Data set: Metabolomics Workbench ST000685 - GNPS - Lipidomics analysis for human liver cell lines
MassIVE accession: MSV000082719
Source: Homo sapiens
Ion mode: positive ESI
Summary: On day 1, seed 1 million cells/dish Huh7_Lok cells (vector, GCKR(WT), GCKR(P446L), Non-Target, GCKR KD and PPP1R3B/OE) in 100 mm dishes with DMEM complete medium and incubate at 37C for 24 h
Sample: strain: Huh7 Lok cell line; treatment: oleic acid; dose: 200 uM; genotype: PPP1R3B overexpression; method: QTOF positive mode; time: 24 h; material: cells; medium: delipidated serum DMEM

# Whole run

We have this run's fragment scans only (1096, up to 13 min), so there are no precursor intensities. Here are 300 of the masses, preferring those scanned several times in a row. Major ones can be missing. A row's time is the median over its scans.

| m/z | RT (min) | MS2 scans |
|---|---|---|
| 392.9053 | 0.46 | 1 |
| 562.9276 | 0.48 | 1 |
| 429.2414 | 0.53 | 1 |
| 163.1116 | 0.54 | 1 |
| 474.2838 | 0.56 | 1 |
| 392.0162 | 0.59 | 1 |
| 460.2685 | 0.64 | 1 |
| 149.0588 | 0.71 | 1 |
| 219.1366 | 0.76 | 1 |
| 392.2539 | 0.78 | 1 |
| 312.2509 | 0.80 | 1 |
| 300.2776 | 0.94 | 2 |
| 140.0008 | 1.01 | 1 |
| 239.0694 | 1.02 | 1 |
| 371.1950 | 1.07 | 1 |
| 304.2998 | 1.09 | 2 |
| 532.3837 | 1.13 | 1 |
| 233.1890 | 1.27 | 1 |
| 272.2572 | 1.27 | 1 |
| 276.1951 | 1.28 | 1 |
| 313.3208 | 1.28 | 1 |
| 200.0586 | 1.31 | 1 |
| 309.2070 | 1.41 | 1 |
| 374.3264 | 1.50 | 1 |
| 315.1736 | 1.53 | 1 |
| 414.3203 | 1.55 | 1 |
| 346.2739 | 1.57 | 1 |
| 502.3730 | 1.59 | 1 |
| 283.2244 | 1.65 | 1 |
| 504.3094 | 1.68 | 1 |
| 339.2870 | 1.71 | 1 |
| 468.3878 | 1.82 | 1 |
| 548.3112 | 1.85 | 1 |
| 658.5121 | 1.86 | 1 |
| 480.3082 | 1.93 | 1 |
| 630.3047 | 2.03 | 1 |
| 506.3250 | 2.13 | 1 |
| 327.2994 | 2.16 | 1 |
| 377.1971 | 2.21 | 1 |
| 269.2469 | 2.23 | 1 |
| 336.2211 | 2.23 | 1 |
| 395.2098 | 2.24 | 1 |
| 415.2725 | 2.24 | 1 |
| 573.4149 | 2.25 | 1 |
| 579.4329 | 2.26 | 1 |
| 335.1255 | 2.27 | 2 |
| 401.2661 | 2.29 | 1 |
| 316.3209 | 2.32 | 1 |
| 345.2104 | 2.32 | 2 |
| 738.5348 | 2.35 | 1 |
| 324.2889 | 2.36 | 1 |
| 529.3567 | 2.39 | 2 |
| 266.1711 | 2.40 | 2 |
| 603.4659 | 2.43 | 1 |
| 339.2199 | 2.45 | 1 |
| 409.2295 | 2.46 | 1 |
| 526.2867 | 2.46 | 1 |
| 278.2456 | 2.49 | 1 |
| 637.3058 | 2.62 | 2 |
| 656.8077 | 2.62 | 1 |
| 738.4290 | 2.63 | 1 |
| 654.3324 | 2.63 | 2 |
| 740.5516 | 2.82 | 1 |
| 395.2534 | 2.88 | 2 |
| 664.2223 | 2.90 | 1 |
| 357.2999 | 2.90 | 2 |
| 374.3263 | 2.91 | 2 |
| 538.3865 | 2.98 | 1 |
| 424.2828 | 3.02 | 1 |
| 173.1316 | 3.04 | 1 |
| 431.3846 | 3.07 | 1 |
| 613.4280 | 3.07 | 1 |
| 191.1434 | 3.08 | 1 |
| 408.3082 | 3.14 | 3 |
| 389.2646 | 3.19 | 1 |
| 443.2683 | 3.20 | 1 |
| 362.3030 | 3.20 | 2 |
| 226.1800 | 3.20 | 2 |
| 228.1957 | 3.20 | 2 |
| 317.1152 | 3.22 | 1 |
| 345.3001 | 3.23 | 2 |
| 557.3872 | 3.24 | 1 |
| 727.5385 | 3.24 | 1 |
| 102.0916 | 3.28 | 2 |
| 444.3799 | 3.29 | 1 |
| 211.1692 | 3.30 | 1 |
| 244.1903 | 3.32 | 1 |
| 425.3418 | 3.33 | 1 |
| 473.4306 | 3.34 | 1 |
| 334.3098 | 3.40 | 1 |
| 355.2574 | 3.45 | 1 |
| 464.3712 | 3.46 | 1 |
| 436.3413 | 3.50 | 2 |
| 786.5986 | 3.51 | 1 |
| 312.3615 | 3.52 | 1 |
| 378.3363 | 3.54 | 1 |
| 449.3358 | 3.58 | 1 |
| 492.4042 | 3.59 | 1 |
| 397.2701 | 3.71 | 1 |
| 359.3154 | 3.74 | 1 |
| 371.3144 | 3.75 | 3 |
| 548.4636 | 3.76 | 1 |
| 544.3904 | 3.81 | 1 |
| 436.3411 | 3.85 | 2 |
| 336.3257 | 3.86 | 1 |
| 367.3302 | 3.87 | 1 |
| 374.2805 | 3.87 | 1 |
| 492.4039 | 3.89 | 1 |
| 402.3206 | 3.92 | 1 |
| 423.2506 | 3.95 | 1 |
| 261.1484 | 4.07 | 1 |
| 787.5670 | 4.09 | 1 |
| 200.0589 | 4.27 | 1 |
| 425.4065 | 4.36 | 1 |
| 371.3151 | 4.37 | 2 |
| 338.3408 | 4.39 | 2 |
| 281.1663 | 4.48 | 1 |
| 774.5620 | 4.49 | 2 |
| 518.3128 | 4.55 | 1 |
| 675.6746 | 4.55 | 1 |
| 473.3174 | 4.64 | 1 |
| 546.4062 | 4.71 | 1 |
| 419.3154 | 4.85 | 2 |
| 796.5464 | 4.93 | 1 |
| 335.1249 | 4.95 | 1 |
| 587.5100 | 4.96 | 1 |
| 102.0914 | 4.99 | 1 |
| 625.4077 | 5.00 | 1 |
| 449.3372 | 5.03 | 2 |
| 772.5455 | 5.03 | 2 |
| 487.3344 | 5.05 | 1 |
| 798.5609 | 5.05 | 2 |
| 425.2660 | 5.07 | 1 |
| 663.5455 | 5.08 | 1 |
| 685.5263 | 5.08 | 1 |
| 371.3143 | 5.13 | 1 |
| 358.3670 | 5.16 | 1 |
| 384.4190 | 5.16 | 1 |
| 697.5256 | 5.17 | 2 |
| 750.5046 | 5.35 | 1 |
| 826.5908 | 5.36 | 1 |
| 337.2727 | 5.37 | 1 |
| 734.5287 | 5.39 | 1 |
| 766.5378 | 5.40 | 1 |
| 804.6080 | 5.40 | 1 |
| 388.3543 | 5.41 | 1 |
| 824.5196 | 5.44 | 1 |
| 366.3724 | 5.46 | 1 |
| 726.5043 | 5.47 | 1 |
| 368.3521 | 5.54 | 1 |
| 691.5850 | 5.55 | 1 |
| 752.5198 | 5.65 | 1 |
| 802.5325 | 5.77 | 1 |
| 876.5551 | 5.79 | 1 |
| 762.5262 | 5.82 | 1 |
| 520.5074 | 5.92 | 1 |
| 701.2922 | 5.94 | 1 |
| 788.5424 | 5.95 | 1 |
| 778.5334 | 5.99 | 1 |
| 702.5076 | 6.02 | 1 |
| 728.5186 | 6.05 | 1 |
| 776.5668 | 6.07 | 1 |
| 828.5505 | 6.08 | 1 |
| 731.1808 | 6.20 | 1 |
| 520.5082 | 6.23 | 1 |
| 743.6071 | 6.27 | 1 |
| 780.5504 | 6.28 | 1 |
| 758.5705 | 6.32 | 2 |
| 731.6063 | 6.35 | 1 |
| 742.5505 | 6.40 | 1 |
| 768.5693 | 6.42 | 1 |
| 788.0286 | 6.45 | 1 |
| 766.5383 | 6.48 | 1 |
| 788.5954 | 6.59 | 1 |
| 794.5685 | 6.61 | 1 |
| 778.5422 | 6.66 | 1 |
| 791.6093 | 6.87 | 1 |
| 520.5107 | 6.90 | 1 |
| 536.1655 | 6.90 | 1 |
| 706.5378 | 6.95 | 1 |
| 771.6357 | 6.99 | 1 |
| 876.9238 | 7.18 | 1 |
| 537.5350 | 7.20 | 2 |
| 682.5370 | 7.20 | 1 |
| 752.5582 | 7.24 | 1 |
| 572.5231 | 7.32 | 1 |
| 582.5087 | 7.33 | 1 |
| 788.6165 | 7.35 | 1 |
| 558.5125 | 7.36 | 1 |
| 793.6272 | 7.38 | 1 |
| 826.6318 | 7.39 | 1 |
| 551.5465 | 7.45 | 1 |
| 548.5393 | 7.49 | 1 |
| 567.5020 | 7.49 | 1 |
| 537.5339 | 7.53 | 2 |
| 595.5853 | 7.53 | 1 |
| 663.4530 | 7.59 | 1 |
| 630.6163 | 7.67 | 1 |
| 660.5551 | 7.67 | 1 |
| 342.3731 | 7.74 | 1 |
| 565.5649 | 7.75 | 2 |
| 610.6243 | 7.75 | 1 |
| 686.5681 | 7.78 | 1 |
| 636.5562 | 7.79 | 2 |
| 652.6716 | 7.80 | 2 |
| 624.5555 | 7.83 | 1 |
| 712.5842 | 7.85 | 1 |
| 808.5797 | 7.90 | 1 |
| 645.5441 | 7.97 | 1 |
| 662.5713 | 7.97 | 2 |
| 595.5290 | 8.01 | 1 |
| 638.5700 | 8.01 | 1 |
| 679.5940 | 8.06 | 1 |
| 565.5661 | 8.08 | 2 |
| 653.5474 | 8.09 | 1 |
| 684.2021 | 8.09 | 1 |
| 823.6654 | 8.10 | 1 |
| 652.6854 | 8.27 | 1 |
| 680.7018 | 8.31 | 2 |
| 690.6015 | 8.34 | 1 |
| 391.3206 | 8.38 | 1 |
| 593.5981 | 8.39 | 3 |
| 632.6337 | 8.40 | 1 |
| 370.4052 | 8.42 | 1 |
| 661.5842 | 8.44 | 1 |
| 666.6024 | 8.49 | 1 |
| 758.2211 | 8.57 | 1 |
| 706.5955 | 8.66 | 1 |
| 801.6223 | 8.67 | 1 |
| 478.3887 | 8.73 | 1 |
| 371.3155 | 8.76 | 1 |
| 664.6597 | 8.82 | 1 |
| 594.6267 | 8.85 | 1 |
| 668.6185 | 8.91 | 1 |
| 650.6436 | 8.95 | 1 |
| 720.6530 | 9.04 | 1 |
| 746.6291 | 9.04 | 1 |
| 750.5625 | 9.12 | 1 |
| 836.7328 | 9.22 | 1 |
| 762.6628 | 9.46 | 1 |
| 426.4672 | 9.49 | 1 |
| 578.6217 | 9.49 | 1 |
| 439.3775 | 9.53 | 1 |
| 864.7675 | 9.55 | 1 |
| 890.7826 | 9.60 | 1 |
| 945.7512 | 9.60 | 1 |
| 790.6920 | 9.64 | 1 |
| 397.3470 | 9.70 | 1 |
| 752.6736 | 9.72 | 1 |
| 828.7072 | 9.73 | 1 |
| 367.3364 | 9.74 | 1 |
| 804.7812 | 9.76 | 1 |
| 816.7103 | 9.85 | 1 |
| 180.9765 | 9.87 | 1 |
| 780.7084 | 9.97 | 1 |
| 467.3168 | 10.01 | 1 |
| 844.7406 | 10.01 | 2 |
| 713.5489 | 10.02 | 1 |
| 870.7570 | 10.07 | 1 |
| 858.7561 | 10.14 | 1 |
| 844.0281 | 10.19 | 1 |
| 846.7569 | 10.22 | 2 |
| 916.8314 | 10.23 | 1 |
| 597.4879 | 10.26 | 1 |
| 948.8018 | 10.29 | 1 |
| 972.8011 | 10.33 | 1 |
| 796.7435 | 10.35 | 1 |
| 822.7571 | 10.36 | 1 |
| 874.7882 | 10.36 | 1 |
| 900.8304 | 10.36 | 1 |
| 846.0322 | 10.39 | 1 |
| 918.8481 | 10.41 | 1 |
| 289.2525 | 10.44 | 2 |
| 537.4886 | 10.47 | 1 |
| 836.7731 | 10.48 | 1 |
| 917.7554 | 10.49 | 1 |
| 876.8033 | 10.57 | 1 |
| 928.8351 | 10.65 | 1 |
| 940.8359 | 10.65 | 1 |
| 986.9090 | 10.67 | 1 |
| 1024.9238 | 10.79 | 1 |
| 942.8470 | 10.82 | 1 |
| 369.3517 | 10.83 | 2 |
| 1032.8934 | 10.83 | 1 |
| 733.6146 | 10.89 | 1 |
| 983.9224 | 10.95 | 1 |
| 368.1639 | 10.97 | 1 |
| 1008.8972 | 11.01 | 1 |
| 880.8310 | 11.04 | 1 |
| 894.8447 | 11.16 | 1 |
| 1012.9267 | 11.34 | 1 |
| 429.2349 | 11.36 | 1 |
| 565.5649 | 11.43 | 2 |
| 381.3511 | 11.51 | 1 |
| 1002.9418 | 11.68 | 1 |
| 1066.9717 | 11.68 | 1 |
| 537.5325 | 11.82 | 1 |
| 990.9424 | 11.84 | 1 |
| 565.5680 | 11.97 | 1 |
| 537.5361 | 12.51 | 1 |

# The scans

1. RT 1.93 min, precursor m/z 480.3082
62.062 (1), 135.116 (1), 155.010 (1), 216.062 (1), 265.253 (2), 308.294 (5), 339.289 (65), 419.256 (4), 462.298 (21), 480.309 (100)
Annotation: Level 3: LPE 18:1 | C23H46NO7P | [M+H]+. The chain is known only by its carbons and double bonds.
Annotated peaks:
  308.294: C20H38NO+ (C3H9O6P lost)
  339.289: C21H39O3+ (C2H8NO4P lost)
  419.256: C21H40O6P+ (C2H7NO lost)
  462.298: C23H45NO6P+ (H2O lost)
  480.309: C23H47NO7P+ precursor

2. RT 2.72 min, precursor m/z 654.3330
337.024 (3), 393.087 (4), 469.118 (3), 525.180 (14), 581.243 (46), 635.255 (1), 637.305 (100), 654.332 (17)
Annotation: [M+NH4]+ of C33H50O8P2; best candidate, uncertain: CC(C)(C)c1ccc(OP2(=O)OCC3(CO2)COP(=O)(Oc2ccc(C(C)(C)C)cc2C(C)(C)C)OC3)c(C(C)(C)C)c1. Confidence 0.63.
Structure candidates for C33H50O8P2 [M+NH4]+, most likely first:
  CC(C)(C)c1ccc(OP2(=O)OCC3(CO2)COP(=O)(Oc2ccc(C(C)(C)C)cc2C(C)(C)C)OC3)c(C(C)(C)C)c1, p=63%
  other, p=37%
Annotated peaks:
  393.087: C15H23O8P2+
  525.180: C25H35O8P2+ (C8H19N lost)
  581.243: C29H43O8P2+ (C4H11N lost)
  637.305: C33H51O8P2+ (NH3 lost)
  654.332: C33H54NO8P2+ precursor

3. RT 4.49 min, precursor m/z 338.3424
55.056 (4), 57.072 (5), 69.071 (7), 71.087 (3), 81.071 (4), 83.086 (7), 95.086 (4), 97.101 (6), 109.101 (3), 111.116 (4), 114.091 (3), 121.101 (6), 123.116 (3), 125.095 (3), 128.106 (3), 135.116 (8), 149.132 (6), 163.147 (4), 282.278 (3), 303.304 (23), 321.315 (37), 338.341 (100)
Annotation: FA 22:1 amide, C22H43NO, [M+H]+ (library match). (fatty acid amide).
Annotated peaks:
  81.071: C6H9+
  83.086: C6H11+
  95.086: C7H11+
  97.101: C7H13+
  109.101: C8H13+
  111.116: C8H15+
  114.091: C6H12NO+
  121.101: C9H13+
  123.116: C9H15+
  125.095: C8H13O+
  128.106: C7H14NO+
  135.116: C10H15+
  149.132: C11H17+
  163.147: C12H19+
  303.304: C22H39+ (H2O + NH3 lost)
  321.315: C22H41O+ (NH3 lost)
  338.341: C22H44NO+ precursor

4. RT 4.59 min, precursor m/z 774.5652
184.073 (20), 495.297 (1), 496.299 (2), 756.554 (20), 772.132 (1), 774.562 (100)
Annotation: Probably PC 34:2;O, C42H80NO9P, as [M+H]+. Confidence 0.74.
Annotated peaks:
  184.073: C5H15NO4P+
  496.299: C23H47NO8P+
  756.554: C42H79NO8P+ (H2O lost)
  774.562: C42H81NO9P+ precursor

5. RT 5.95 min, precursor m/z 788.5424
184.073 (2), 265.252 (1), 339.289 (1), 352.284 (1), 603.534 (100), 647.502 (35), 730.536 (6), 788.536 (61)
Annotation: Level 3: PS 36:2 | C42H78NO10P | [M+H]+.
Annotated peaks:
  603.534: C39H71O4+ (C3H8NO6P lost)
  647.502: C36H72O7P+ (C6H7NO3 lost)
  730.536: C40H77NO8P+ (C2H2O2 lost)
  788.536: C42H79NO10P+ precursor

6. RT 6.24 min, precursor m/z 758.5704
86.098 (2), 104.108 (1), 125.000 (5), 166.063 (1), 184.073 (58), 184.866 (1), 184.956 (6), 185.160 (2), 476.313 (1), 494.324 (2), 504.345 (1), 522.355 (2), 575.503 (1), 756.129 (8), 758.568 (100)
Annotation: Fragments are those of a phosphatidylcholine. Mass fits PC 34:2, C42H80NO8P, as [M+H]+.
Annotated peaks:
  125.000: C2H6O4P+
  184.073: C5H15NO4P+
  758.568: C42H81NO8P+ precursor

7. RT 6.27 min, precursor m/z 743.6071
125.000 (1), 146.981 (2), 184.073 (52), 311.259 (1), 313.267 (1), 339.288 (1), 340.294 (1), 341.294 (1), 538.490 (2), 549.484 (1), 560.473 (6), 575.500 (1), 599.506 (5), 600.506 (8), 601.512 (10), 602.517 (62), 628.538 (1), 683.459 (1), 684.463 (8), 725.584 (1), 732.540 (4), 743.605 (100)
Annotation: A weak lead: SM 37:2;O2, C42H83N2O6P, [M+H]+. A better scan would help confirm this. Confidence 0.69.
Annotated peaks:
  184.073: C5H15NO4P+
  743.605: C42H84N2O6P+ precursor

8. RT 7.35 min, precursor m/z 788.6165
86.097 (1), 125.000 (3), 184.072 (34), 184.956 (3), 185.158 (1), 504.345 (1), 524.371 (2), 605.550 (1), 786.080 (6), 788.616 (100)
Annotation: PC 36:1, C44H86NO8P, [M+H]+; phosphatidylcholine by its class-specific fragments.
Annotated peaks:
  125.000: C2H6O4P+
  184.072: C5H15NO4P+
  524.371: C26H55NO7P+
  788.616: C44H87NO8P+ precursor

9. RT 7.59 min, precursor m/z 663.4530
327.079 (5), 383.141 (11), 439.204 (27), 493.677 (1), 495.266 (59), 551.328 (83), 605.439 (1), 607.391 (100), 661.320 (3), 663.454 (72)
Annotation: Level 2: Tris(2,4-di-tert-butylphenyl)phosphate | C42H63O4P | [M+H]+ | CC(C)(C)c1ccc(OP(=O)(Oc2ccc(C(C)(C)C)cc2C(C)(C)C)Oc2ccc(C(C)(C)C)cc2C(C)(C)C)c(C(C)(C)C)c1. (Organic acids and derivatives > Organic phosphoric acids and derivatives).
Annotated peaks:
  383.141: C22H24O4P+
  439.204: C26H32O4P+
  495.266: C30H40O4P+ (C12H24 lost)
  551.328: C34H48O4P+ (C8H16 lost)
  607.391: C38H56O4P+ (C4H8 lost)
  663.454: C42H64O4P+ precursor

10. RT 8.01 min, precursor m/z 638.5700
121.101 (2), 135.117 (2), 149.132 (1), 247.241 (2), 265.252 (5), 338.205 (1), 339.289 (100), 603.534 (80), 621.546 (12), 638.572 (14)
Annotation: Level 3: DG 18:1_18:1 | C39H72O5 | [M+NH4]+.
Annotated peaks:
  265.252: C18H33O+
  339.289: C21H39O3+
  603.534: C39H71O4+ (H2O + NH3 lost)
  621.546: C39H73O5+ (NH3 lost)
  638.572: C39H76NO5+ precursor

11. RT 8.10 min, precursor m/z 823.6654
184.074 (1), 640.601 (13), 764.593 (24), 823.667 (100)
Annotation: [M+Na]+ of SM 41:1;O2, C46H93N2O6P. Confidence 0.95.
Annotated peaks:
  764.593: C43H84NNaO6P+ (C3H9N lost)
  823.667: C46H93N2NaO6P+ precursor

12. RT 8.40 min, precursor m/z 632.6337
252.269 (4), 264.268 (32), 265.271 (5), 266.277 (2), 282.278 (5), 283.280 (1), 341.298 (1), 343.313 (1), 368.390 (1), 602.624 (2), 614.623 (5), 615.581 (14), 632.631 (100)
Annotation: Lipid: Cer 18:1;O2/24:0 (C42H83NO3, [M+H-H2O]+). Double-bond positions are not determined.
Annotated peaks:
  252.269: C17H34N+
  264.268: C18H34N+
  282.278: C18H36NO+
  368.390: C24H50NO+
  602.624: C41H80NO+ (CH2O lost)
  614.623: C42H80NO+ (H2O lost)
  632.631: C42H82NO2+ precursor

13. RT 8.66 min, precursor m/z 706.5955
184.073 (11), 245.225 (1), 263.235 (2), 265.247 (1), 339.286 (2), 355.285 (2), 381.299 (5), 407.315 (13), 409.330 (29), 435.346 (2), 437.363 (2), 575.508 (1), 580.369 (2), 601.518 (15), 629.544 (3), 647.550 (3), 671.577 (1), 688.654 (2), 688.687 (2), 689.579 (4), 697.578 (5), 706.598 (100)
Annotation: Level 3: TG 40:3 | C43H76O6 | [M+NH4]+.
Annotated peaks:
  245.225: C18H29+
  263.235: C18H31O+
  355.285: C21H39O4+
  381.299: C23H41O4+
  407.315: C25H43O4+
  409.330: C25H45O4+
  435.346: C27H47O4+
  437.363: C27H49O4+
  601.518: C39H69O4+ (C4H11NO2 lost)
  647.550: C40H73NO5+•
  706.598: C43H80NO6+ precursor

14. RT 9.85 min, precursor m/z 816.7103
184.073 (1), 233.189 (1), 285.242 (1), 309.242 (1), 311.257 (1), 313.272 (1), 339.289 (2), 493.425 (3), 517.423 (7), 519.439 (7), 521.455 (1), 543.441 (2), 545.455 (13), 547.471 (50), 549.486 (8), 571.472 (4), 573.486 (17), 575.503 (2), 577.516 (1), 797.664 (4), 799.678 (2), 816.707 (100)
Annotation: Level 3: TG 48:4 | C51H90O6 | [M+NH4]+. Only the total of carbons and double bonds is known.
Annotated peaks:
  493.425: C31H57O4+
  517.423: C33H57O4+
  519.439: C33H59O4+
  545.455: C35H61O4+
  547.471: C35H63O4+
  549.486: C35H65O4+
  571.472: C37H63O4+
  573.486: C37H65O4+
  799.678: C51H91O6+ (NH3 lost)
  816.707: C51H94NO6+ precursor

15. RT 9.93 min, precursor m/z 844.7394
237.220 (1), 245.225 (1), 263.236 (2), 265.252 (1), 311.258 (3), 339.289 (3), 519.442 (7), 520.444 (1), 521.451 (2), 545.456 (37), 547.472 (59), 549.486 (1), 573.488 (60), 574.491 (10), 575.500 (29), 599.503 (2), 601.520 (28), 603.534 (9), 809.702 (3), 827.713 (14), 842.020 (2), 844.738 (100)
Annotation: Lipid: TG 50:4 (C53H94O6, [M+NH4]+).
Annotated peaks:
  311.258: C19H35O3+
  339.289: C21H39O3+
  519.442: C33H59O4+
  545.456: C35H61O4+
  547.472: C35H63O4+
  573.488: C37H65O4+
  575.500: C37H67O4+
  601.520: C39H69O4+
  603.534: C39H71O4+
  809.702: C53H93O5+ (H2O + NH3 lost)
  827.713: C53H95O6+ (NH3 lost)
  844.738: C53H98NO6+ precursor

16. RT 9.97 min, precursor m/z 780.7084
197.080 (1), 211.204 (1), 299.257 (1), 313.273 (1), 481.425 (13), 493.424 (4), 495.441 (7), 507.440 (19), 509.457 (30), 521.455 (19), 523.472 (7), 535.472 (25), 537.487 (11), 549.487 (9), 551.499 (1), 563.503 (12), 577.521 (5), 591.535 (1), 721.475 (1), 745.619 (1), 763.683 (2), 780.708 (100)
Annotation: Level 3: TG 45:1 | C48H90O6 | [M+NH4]+.
Annotated peaks:
  481.425: C30H57O4+
  493.424: C31H57O4+
  495.441: C31H59O4+
  507.440: C32H59O4+
  509.457: C32H61O4+
  521.455: C33H61O4+
  523.472: C33H63O4+
  535.472: C34H63O4+
  537.487: C34H65O4+
  549.487: C35H65O4+
  563.503: C36H67O4+
  577.521: C37H69O4+
  763.683: C48H91O6+ (NH3 lost)
  780.708: C48H94NO6+ precursor

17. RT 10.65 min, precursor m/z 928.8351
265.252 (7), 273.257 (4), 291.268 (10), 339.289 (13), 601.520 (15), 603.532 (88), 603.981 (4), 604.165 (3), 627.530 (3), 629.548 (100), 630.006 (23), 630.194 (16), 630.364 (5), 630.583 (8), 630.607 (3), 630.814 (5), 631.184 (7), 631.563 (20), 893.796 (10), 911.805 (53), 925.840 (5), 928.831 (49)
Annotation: [M+NH4]+ of TG 56:4, C59H106O6 (rule-based lipid annotation).
Annotated peaks:
  265.252: C18H33O+
  291.268: C20H35O+
  339.289: C21H39O3+
  601.520: C39H69O4+
  603.532: C39H71O4+
  629.548: C41H73O4+
  630.583: C41H76NO3+
  631.563: C41H75O4+
  893.796: C59H105O5+ (H2O + NH3 lost)
  911.805: C59H107O6+ (NH3 lost)
  928.831: C59H110NO6+ precursor

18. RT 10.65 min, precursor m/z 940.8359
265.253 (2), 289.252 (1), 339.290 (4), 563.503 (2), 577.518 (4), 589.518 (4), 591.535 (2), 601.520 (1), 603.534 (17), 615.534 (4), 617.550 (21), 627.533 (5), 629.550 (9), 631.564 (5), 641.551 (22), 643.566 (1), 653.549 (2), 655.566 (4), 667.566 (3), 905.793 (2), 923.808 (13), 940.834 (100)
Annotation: [M+NH4]+ of TG 57:5, C60H106O6 (rule-based lipid annotation).
Annotated peaks:
  265.253: C18H33O+
  289.252: C20H33O+
  339.290: C21H39O3+
  563.503: C36H67O4+
  577.518: C37H69O4+
  589.518: C38H69O4+
  591.535: C38H71O4+
  601.520: C39H69O4+
  603.534: C39H71O4+
  615.534: C40H71O4+
  617.550: C40H73O4+
  627.533: C41H71O4+
  629.550: C41H73O4+
  631.564: C41H75O4+
  641.551: C42H73O4+
  643.566: C42H75O4+
  653.549: C43H73O4+
  655.566: C43H75O4+
  667.566: C44H75O4+
  905.793: C60H105O5+ (H2O + NH3 lost)
  923.808: C60H107O6+ (NH3 lost)
  940.834: C60H110NO6+ precursor

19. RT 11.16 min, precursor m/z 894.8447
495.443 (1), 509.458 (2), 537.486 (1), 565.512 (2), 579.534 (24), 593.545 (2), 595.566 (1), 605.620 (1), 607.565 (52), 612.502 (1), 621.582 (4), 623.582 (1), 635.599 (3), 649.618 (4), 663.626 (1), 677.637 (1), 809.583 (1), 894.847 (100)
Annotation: [M+NH4]+ of TG 53:0, C56H108O6 (rule-based lipid annotation). Sum composition; the individual chains are not resolved.
Annotated peaks:
  579.534: C37H71O4+
  593.545: C38H73O4+
  607.565: C39H75O4+
  621.582: C40H77O4+
  635.599: C41H79O4+
  894.847: C56H112NO6+ precursor

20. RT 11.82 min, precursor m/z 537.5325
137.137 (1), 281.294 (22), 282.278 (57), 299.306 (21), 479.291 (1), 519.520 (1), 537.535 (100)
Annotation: Tentatively N-[2-(hexadecanoylamino)ethyl]hexadecanamide, CCCCCCCCCCCCCCCC(=O)NCCNC(=O)CCCCCCCCCCCCCCC or a related isomer (C34H68N2O2, [M+H]+). Confidence 0.51. Likely class: Fatty Acyls.
Structure candidates for C34H68N2O2 [M+H]+, most likely first:
  N-[2-(hexadecanoylamino)ethyl]hexadecanamide, CCCCCCCCCCCCCCCC(=O)NCCNC(=O)CCCCCCCCCCCCCCC, p=42%
  2-hexyl-N-[2-(2-hexyldecanoylamino)ethyl]decanamide, CCCCCCCCC(CCCCCC)C(=O)NCCNC(=O)C(CCCCCC)CCCCCCCC, p=4%
  other, p=54%
Annotated peaks:
  281.294: C18H37N2+
  282.278: C18H36NO+
  299.306: C18H39N2O+
  537.535: C34H69N2O2+ precursor

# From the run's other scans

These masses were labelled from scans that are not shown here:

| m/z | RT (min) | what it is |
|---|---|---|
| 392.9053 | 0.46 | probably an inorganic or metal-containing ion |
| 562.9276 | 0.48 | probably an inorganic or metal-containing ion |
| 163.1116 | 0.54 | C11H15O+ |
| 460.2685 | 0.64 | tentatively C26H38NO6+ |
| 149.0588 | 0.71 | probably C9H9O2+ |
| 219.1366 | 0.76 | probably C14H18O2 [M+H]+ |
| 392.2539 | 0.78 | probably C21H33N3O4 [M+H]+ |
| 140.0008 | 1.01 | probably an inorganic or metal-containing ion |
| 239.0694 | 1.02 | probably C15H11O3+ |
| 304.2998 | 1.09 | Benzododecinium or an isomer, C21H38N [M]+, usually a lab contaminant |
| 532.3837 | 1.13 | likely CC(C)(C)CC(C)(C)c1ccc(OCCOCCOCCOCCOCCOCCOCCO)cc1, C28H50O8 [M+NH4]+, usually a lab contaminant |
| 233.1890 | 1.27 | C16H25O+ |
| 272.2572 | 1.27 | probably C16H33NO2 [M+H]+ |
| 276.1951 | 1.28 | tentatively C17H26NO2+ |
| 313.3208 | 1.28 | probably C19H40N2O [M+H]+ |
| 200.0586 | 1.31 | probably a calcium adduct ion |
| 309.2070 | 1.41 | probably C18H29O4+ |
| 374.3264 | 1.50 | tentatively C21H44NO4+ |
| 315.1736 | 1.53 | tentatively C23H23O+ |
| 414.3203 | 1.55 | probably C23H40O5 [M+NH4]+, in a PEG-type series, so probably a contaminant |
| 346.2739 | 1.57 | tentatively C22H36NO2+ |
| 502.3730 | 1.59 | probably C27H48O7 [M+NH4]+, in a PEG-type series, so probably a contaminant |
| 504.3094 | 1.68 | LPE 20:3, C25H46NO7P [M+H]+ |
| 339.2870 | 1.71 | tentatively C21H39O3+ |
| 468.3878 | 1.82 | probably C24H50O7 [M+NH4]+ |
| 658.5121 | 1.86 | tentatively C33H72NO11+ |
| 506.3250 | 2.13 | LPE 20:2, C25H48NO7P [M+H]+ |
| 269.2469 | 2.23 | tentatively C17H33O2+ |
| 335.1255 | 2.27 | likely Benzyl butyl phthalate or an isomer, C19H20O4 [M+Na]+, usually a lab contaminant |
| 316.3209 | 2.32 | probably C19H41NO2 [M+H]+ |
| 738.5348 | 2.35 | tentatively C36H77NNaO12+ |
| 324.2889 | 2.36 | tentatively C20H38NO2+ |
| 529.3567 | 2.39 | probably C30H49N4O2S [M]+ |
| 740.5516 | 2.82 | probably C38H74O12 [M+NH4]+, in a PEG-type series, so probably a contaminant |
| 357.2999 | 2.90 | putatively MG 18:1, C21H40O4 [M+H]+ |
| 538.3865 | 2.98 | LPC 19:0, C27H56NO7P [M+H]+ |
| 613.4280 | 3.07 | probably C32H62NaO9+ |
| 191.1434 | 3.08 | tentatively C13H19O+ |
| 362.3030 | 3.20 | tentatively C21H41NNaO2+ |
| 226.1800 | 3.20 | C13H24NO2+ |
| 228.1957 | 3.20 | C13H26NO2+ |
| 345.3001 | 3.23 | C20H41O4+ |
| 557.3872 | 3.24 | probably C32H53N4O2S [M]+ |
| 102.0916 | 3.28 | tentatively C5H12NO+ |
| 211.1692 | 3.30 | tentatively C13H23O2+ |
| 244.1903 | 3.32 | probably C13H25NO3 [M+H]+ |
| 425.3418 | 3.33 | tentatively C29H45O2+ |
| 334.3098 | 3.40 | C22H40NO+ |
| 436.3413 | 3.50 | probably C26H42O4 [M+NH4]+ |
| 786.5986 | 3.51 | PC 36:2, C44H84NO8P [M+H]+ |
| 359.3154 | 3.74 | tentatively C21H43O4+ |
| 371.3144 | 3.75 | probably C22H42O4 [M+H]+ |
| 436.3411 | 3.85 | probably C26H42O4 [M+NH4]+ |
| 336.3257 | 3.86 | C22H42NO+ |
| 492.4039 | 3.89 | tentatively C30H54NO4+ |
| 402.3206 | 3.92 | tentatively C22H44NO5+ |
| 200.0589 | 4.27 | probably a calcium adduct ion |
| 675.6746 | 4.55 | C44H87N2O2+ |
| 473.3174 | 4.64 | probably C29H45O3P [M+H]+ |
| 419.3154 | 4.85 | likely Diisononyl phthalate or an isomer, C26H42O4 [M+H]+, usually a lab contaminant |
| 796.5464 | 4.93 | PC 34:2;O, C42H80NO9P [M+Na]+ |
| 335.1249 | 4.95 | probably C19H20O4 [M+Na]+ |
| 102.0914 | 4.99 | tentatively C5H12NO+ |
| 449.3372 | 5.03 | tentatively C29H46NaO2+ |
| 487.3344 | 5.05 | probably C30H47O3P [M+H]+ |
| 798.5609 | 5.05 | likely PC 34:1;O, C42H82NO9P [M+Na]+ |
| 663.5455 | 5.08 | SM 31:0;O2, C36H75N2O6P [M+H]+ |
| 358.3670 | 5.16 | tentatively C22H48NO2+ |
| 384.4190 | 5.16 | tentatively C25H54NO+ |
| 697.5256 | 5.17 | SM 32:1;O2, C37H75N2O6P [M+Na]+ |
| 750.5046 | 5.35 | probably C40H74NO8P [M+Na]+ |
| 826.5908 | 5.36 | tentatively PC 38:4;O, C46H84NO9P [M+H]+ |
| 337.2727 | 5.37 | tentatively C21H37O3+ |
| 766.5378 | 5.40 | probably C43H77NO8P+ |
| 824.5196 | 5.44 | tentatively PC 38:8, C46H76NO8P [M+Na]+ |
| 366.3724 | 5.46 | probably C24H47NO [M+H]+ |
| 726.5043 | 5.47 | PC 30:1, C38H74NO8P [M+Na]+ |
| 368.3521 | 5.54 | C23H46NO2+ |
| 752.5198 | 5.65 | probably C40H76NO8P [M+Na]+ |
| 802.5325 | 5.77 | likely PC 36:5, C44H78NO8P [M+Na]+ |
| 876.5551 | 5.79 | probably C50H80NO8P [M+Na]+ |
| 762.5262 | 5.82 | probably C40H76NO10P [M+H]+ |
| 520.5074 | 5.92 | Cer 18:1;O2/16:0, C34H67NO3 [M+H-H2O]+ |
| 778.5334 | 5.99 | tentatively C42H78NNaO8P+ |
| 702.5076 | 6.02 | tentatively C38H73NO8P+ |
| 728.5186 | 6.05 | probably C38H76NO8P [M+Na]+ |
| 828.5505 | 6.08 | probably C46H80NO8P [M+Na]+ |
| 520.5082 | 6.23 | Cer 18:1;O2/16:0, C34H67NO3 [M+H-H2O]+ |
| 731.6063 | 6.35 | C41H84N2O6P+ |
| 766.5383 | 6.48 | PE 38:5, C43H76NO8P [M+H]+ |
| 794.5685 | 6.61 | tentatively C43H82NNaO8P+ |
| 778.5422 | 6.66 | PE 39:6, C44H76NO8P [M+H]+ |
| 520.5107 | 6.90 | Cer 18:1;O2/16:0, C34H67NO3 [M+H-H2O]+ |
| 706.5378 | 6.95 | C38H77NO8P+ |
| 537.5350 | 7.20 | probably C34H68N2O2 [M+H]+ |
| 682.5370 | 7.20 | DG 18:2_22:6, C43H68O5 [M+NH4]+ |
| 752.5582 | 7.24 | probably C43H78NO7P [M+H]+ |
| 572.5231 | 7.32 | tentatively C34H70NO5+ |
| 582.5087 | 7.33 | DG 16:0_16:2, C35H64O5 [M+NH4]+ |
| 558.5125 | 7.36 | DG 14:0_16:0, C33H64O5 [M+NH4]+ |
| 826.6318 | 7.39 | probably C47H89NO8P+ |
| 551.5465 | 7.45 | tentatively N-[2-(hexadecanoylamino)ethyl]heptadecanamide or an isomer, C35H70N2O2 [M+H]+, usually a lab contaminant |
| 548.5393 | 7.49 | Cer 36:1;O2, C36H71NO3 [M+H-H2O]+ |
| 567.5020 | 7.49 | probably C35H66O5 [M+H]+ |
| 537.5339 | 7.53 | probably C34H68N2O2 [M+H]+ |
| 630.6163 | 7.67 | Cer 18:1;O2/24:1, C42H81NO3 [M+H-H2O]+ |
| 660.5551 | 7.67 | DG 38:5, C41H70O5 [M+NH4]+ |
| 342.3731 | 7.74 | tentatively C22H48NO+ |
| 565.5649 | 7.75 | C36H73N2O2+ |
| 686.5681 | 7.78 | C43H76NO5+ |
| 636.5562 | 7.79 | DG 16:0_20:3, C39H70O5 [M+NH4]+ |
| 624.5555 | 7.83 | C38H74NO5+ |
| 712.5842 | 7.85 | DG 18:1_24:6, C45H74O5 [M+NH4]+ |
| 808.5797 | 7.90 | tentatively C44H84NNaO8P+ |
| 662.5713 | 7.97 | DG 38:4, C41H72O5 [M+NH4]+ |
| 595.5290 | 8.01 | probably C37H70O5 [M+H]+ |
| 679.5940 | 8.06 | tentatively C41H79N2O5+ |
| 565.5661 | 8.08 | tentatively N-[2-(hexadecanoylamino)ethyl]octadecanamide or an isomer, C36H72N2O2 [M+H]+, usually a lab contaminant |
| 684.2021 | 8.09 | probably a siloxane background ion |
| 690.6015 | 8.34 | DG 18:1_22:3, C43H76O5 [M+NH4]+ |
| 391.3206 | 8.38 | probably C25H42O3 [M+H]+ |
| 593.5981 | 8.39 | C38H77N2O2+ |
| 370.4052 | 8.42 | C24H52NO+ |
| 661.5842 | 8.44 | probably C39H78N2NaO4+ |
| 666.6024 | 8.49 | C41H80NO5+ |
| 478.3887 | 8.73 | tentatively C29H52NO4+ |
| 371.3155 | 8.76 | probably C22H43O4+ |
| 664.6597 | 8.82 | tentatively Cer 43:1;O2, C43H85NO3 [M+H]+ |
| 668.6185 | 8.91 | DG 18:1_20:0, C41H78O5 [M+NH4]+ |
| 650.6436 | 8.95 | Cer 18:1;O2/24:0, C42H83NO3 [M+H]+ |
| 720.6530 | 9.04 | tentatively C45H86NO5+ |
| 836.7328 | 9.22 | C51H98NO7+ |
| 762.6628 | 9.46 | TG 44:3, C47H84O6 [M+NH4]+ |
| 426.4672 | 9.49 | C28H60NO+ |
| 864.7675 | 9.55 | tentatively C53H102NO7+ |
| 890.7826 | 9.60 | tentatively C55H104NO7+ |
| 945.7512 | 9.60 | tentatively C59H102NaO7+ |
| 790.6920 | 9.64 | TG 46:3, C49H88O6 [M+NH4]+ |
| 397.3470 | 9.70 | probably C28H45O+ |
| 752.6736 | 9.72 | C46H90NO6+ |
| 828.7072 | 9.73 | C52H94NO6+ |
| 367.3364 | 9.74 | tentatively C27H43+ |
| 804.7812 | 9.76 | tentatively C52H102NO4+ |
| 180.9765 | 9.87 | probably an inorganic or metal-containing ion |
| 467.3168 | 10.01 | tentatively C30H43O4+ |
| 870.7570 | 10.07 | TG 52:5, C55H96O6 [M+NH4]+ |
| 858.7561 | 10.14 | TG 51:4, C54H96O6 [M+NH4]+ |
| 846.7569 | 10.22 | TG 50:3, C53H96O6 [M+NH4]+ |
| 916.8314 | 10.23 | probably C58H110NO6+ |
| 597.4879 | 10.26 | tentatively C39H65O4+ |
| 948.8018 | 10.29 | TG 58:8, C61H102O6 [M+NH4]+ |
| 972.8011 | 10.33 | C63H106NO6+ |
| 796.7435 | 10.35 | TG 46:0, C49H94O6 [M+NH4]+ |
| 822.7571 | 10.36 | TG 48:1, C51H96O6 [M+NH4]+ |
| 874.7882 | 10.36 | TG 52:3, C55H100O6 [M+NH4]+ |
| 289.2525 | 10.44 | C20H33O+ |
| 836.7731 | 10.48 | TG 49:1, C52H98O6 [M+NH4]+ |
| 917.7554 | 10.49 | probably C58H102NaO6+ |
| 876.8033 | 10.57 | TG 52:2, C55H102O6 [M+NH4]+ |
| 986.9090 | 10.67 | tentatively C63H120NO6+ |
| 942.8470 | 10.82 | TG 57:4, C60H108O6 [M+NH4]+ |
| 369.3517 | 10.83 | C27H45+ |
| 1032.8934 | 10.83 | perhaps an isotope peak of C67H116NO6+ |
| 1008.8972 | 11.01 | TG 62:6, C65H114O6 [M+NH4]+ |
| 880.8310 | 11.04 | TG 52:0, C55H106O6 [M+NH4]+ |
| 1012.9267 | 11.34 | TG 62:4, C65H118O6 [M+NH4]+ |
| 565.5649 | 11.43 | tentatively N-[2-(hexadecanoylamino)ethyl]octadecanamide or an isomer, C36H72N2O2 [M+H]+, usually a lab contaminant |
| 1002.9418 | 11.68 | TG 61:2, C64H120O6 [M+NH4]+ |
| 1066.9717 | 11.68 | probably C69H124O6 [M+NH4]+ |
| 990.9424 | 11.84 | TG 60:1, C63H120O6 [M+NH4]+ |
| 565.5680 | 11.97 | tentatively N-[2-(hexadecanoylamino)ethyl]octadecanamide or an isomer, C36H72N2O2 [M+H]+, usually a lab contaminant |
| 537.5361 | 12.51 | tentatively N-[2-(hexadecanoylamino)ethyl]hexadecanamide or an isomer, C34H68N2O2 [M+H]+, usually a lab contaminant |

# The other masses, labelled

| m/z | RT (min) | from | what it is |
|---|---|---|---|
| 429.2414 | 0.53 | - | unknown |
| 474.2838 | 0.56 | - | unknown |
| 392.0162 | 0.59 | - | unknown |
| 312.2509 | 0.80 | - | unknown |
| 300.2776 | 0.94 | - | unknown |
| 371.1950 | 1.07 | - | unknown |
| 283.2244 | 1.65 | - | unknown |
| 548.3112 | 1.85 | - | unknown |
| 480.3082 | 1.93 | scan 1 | LPE 18:1, C23H46NO7P [M+H]+ |
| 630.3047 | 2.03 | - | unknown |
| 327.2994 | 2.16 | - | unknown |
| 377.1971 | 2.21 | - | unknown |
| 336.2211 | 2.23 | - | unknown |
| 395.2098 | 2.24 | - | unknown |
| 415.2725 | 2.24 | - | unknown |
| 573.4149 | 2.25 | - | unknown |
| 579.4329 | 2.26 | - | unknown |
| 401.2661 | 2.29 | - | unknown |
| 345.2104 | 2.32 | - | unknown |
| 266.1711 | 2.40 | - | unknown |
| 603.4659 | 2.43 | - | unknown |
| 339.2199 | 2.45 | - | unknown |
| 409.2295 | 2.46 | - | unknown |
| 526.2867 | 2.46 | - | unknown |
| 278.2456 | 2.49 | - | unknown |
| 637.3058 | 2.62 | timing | probably [M+H]+ of the molecule that gives 654.3324 (C33H50O8P2), usually a lab contaminant |
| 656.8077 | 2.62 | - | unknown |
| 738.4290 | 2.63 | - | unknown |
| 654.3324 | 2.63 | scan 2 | tentatively CC(C)(C)c1ccc(OP2(=O)OCC3(CO2)COP(=O)(Oc2ccc(C(C)(C)C)cc2C(C)(C)C)OC3)c(C(C)(C)C)c1, C33H50O8P2 [M+NH4]+, usually a lab contaminant |
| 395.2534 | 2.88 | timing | probably [M+K]+ of the molecule that gives 357.2999 (putatively MG 18:1) |
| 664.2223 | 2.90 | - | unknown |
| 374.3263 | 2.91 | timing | probably [M+NH4]+ of the molecule that gives 357.2999 (putatively MG 18:1) |
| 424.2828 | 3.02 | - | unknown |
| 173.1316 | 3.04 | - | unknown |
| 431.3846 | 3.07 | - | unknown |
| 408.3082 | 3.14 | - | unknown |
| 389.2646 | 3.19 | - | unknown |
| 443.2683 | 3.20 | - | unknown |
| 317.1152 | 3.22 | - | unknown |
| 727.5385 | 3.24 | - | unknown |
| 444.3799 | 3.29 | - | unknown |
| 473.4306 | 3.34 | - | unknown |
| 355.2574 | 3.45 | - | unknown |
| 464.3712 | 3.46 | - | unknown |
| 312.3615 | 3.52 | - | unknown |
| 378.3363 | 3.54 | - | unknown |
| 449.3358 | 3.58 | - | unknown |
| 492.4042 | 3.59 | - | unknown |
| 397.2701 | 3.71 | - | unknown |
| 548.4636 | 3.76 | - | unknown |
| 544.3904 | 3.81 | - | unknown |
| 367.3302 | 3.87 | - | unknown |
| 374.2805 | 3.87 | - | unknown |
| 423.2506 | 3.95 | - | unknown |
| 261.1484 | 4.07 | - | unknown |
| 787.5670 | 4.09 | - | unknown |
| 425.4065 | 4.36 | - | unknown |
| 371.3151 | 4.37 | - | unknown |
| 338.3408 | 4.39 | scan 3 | putatively FA 22:1 amide, C22H43NO [M+H]+, usually a lab contaminant |
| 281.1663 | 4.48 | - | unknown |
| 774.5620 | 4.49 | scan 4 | likely PC 34:2;O, C42H80NO9P [M+H]+ |
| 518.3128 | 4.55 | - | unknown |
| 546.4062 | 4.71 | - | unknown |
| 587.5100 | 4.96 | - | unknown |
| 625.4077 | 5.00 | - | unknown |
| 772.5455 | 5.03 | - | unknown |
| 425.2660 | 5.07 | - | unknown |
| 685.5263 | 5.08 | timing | probably [M+Na]+ of the molecule that gives 663.5455 (SM 31:0;O2) |
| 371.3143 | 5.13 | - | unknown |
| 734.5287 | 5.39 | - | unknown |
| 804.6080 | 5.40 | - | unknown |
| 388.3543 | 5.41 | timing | probably [M+Na]+ of the molecule that gives 366.3724 (C24H47NO) |
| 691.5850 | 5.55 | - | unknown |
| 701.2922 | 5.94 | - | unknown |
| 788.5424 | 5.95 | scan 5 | PS 36:2, C42H78NO10P [M+H]+ |
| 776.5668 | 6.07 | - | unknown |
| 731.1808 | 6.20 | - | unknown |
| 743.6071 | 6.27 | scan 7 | tentatively SM 37:2;O2, C42H83N2O6P [M+H]+ |
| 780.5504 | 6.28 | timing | probably [M+Na]+ of the molecule that gives 758.5705 (PC 34:2) |
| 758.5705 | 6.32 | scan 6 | PC 34:2, C42H80NO8P [M+H]+ |
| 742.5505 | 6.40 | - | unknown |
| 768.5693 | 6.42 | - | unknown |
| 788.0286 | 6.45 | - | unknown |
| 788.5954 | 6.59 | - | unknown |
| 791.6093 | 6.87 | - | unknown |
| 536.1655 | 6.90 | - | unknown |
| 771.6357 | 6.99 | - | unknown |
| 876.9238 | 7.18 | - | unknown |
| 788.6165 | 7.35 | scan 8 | PC 36:1, C44H86NO8P [M+H]+ |
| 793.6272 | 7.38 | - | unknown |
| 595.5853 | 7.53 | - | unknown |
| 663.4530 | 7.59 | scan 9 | putatively Tris(2,4-di-tert-butylphenyl)phosphate, C42H63O4P [M+H]+, usually a lab contaminant |
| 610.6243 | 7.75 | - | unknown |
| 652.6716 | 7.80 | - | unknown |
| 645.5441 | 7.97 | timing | probably [M+H]+ of the molecule that gives 662.5713 (DG 38:4) |
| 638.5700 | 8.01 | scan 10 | DG 18:1_18:1, C39H72O5 [M+NH4]+ |
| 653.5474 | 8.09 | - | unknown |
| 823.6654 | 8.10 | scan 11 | SM 41:1;O2, C46H93N2O6P [M+Na]+ |
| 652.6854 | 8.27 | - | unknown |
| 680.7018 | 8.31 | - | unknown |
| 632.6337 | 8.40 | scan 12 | Cer 18:1;O2/24:0, C42H83NO3 [M+H-H2O]+ |
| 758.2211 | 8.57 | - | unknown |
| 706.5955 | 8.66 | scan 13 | TG 40:3, C43H76O6 [M+NH4]+ |
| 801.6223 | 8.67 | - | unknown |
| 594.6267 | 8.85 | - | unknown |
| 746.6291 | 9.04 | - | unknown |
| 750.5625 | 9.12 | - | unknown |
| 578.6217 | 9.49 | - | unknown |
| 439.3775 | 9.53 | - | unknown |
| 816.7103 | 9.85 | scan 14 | TG 48:4, C51H90O6 [M+NH4]+ |
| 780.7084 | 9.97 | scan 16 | TG 45:1, C48H90O6 [M+NH4]+ |
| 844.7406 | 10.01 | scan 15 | TG 50:4, C53H94O6 [M+NH4]+ |
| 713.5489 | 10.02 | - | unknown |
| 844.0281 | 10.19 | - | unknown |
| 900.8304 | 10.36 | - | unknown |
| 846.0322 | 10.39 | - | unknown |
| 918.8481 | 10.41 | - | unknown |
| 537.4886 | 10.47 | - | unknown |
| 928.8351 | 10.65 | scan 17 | TG 56:4, C59H106O6 [M+NH4]+ |
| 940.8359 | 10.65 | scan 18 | TG 57:5, C60H106O6 [M+NH4]+ |
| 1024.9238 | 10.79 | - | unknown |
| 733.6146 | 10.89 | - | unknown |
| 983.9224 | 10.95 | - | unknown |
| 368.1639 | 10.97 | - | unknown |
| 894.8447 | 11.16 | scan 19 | TG 53:0, C56H108O6 [M+NH4]+ |
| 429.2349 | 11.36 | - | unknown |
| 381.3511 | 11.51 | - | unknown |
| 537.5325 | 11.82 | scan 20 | tentatively N-[2-(hexadecanoylamino)ethyl]hexadecanamide or an isomer, C34H68N2O2 [M+H]+, usually a lab contaminant |

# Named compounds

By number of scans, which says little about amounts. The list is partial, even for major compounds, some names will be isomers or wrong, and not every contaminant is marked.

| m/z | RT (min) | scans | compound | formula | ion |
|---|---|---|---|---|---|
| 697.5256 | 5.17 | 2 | SM 32:1;O2 | C37H75N2O6P | [M+Na]+ |
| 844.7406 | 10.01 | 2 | TG 50:4 | C53H94O6 | [M+NH4]+ |
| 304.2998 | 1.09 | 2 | Benzododecinium or an isomer, usually a lab contaminant | C21H38N | [M]+ |
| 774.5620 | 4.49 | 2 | likely PC 34:2;O | C42H80NO9P | [M+H]+ |
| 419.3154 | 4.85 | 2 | likely Diisononyl phthalate or an isomer, usually a lab contaminant | C26H42O4 | [M+H]+ |
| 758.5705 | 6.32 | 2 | PC 34:2 | C42H80NO8P | [M+H]+ |
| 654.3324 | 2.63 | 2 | tentatively CC(C)(C)c1ccc(OP2(=O)OCC3(CO2)COP(=O)(Oc2ccc(C(C)(C)C)cc2C(C)(C)C)OC3)c(C(C)(C)C)c1, usually a lab contaminant | C33H50O8P2 | [M+NH4]+ |
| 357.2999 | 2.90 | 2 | putatively MG 18:1 | C21H40O4 | [M+H]+ |
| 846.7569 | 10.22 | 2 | TG 50:3 | C53H96O6 | [M+NH4]+ |
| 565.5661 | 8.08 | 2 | tentatively N-[2-(hexadecanoylamino)ethyl]octadecanamide or an isomer, usually a lab contaminant | C36H72N2O2 | [M+H]+ |
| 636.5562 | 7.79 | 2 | DG 16:0_20:3 | C39H70O5 | [M+NH4]+ |
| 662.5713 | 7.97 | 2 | DG 38:4 | C41H72O5 | [M+NH4]+ |
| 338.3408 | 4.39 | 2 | putatively FA 22:1 amide, usually a lab contaminant | C22H43NO | [M+H]+ |
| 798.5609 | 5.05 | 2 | likely PC 34:1;O | C42H82NO9P | [M+Na]+ |
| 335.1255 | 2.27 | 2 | likely Benzyl butyl phthalate or an isomer, usually a lab contaminant | C19H20O4 | [M+Na]+ |
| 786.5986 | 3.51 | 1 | PC 36:2 | C44H84NO8P | [M+H]+ |
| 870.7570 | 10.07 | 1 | TG 52:5 | C55H96O6 | [M+NH4]+ |
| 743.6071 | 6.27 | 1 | tentatively SM 37:2;O2 | C42H83N2O6P | [M+H]+ |
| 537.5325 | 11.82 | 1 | tentatively N-[2-(hexadecanoylamino)ethyl]hexadecanamide or an isomer, usually a lab contaminant | C34H68N2O2 | [M+H]+ |
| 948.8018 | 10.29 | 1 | TG 58:8 | C61H102O6 | [M+NH4]+ |
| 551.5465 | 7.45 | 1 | tentatively N-[2-(hexadecanoylamino)ethyl]heptadecanamide or an isomer, usually a lab contaminant | C35H70N2O2 | [M+H]+ |
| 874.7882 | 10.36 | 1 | TG 52:3 | C55H100O6 | [M+NH4]+ |
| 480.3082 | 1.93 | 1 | LPE 18:1 | C23H46NO7P | [M+H]+ |
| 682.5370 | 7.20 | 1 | DG 18:2_22:6 | C43H68O5 | [M+NH4]+ |
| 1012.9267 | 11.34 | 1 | TG 62:4 | C65H118O6 | [M+NH4]+ |
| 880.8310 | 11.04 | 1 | TG 52:0 | C55H106O6 | [M+NH4]+ |
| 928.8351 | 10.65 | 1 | TG 56:4 | C59H106O6 | [M+NH4]+ |
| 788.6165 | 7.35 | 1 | PC 36:1 | C44H86NO8P | [M+H]+ |
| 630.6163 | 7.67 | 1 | Cer 18:1;O2/24:1 | C42H81NO3 | [M+H-H2O]+ |
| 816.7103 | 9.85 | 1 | TG 48:4 | C51H90O6 | [M+NH4]+ |
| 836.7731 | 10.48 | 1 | TG 49:1 | C52H98O6 | [M+NH4]+ |
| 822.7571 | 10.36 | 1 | TG 48:1 | C51H96O6 | [M+NH4]+ |
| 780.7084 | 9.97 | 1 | TG 45:1 | C48H90O6 | [M+NH4]+ |
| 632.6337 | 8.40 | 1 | Cer 18:1;O2/24:0 | C42H83NO3 | [M+H-H2O]+ |
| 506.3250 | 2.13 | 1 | LPE 20:2 | C25H48NO7P | [M+H]+ |
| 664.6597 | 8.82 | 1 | tentatively Cer 43:1;O2 | C43H85NO3 | [M+H]+ |
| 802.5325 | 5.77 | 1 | likely PC 36:5 | C44H78NO8P | [M+Na]+ |
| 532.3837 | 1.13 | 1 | likely CC(C)(C)CC(C)(C)c1ccc(OCCOCCOCCOCCOCCOCCOCCO)cc1, usually a lab contaminant | C28H50O8 | [M+NH4]+ |
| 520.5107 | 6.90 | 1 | Cer 18:1;O2/16:0 | C34H67NO3 | [M+H-H2O]+ |
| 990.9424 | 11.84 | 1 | TG 60:1 | C63H120O6 | [M+NH4]+ |
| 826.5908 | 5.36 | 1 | tentatively PC 38:4;O | C46H84NO9P | [M+H]+ |
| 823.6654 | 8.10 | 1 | SM 41:1;O2 | C46H93N2O6P | [M+Na]+ |
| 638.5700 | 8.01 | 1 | DG 18:1_18:1 | C39H72O5 | [M+NH4]+ |
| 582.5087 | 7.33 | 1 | DG 16:0_16:2 | C35H64O5 | [M+NH4]+ |
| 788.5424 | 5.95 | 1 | PS 36:2 | C42H78NO10P | [M+H]+ |
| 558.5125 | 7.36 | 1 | DG 14:0_16:0 | C33H64O5 | [M+NH4]+ |
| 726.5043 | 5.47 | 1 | PC 30:1 | C38H74NO8P | [M+Na]+ |
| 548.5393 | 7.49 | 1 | Cer 36:1;O2 | C36H71NO3 | [M+H-H2O]+ |
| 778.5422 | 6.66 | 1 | PE 39:6 | C44H76NO8P | [M+H]+ |
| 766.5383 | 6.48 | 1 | PE 38:5 | C43H76NO8P | [M+H]+ |
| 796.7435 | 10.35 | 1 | TG 46:0 | C49H94O6 | [M+NH4]+ |
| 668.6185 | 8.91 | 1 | DG 18:1_20:0 | C41H78O5 | [M+NH4]+ |
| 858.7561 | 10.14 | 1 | TG 51:4 | C54H96O6 | [M+NH4]+ |
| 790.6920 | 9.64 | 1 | TG 46:3 | C49H88O6 | [M+NH4]+ |
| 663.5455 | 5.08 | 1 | SM 31:0;O2 | C36H75N2O6P | [M+H]+ |
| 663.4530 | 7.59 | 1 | putatively Tris(2,4-di-tert-butylphenyl)phosphate, usually a lab contaminant | C42H63O4P | [M+H]+ |
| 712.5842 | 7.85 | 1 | DG 18:1_24:6 | C45H74O5 | [M+NH4]+ |
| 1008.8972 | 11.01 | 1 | TG 62:6 | C65H114O6 | [M+NH4]+ |
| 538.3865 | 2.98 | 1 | LPC 19:0 | C27H56NO7P | [M+H]+ |
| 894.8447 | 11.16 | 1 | TG 53:0 | C56H108O6 | [M+NH4]+ |
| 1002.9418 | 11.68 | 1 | TG 61:2 | C64H120O6 | [M+NH4]+ |
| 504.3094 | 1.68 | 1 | LPE 20:3 | C25H46NO7P | [M+H]+ |
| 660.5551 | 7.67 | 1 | DG 38:5 | C41H70O5 | [M+NH4]+ |
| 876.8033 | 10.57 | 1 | TG 52:2 | C55H102O6 | [M+NH4]+ |
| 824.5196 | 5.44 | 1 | tentatively PC 38:8 | C46H76NO8P | [M+Na]+ |
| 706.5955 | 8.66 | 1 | TG 40:3 | C43H76O6 | [M+NH4]+ |
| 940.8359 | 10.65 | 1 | TG 57:5 | C60H106O6 | [M+NH4]+ |
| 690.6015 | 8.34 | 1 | DG 18:1_22:3 | C43H76O5 | [M+NH4]+ |
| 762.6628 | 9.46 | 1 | TG 44:3 | C47H84O6 | [M+NH4]+ |
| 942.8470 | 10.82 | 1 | TG 57:4 | C60H108O6 | [M+NH4]+ |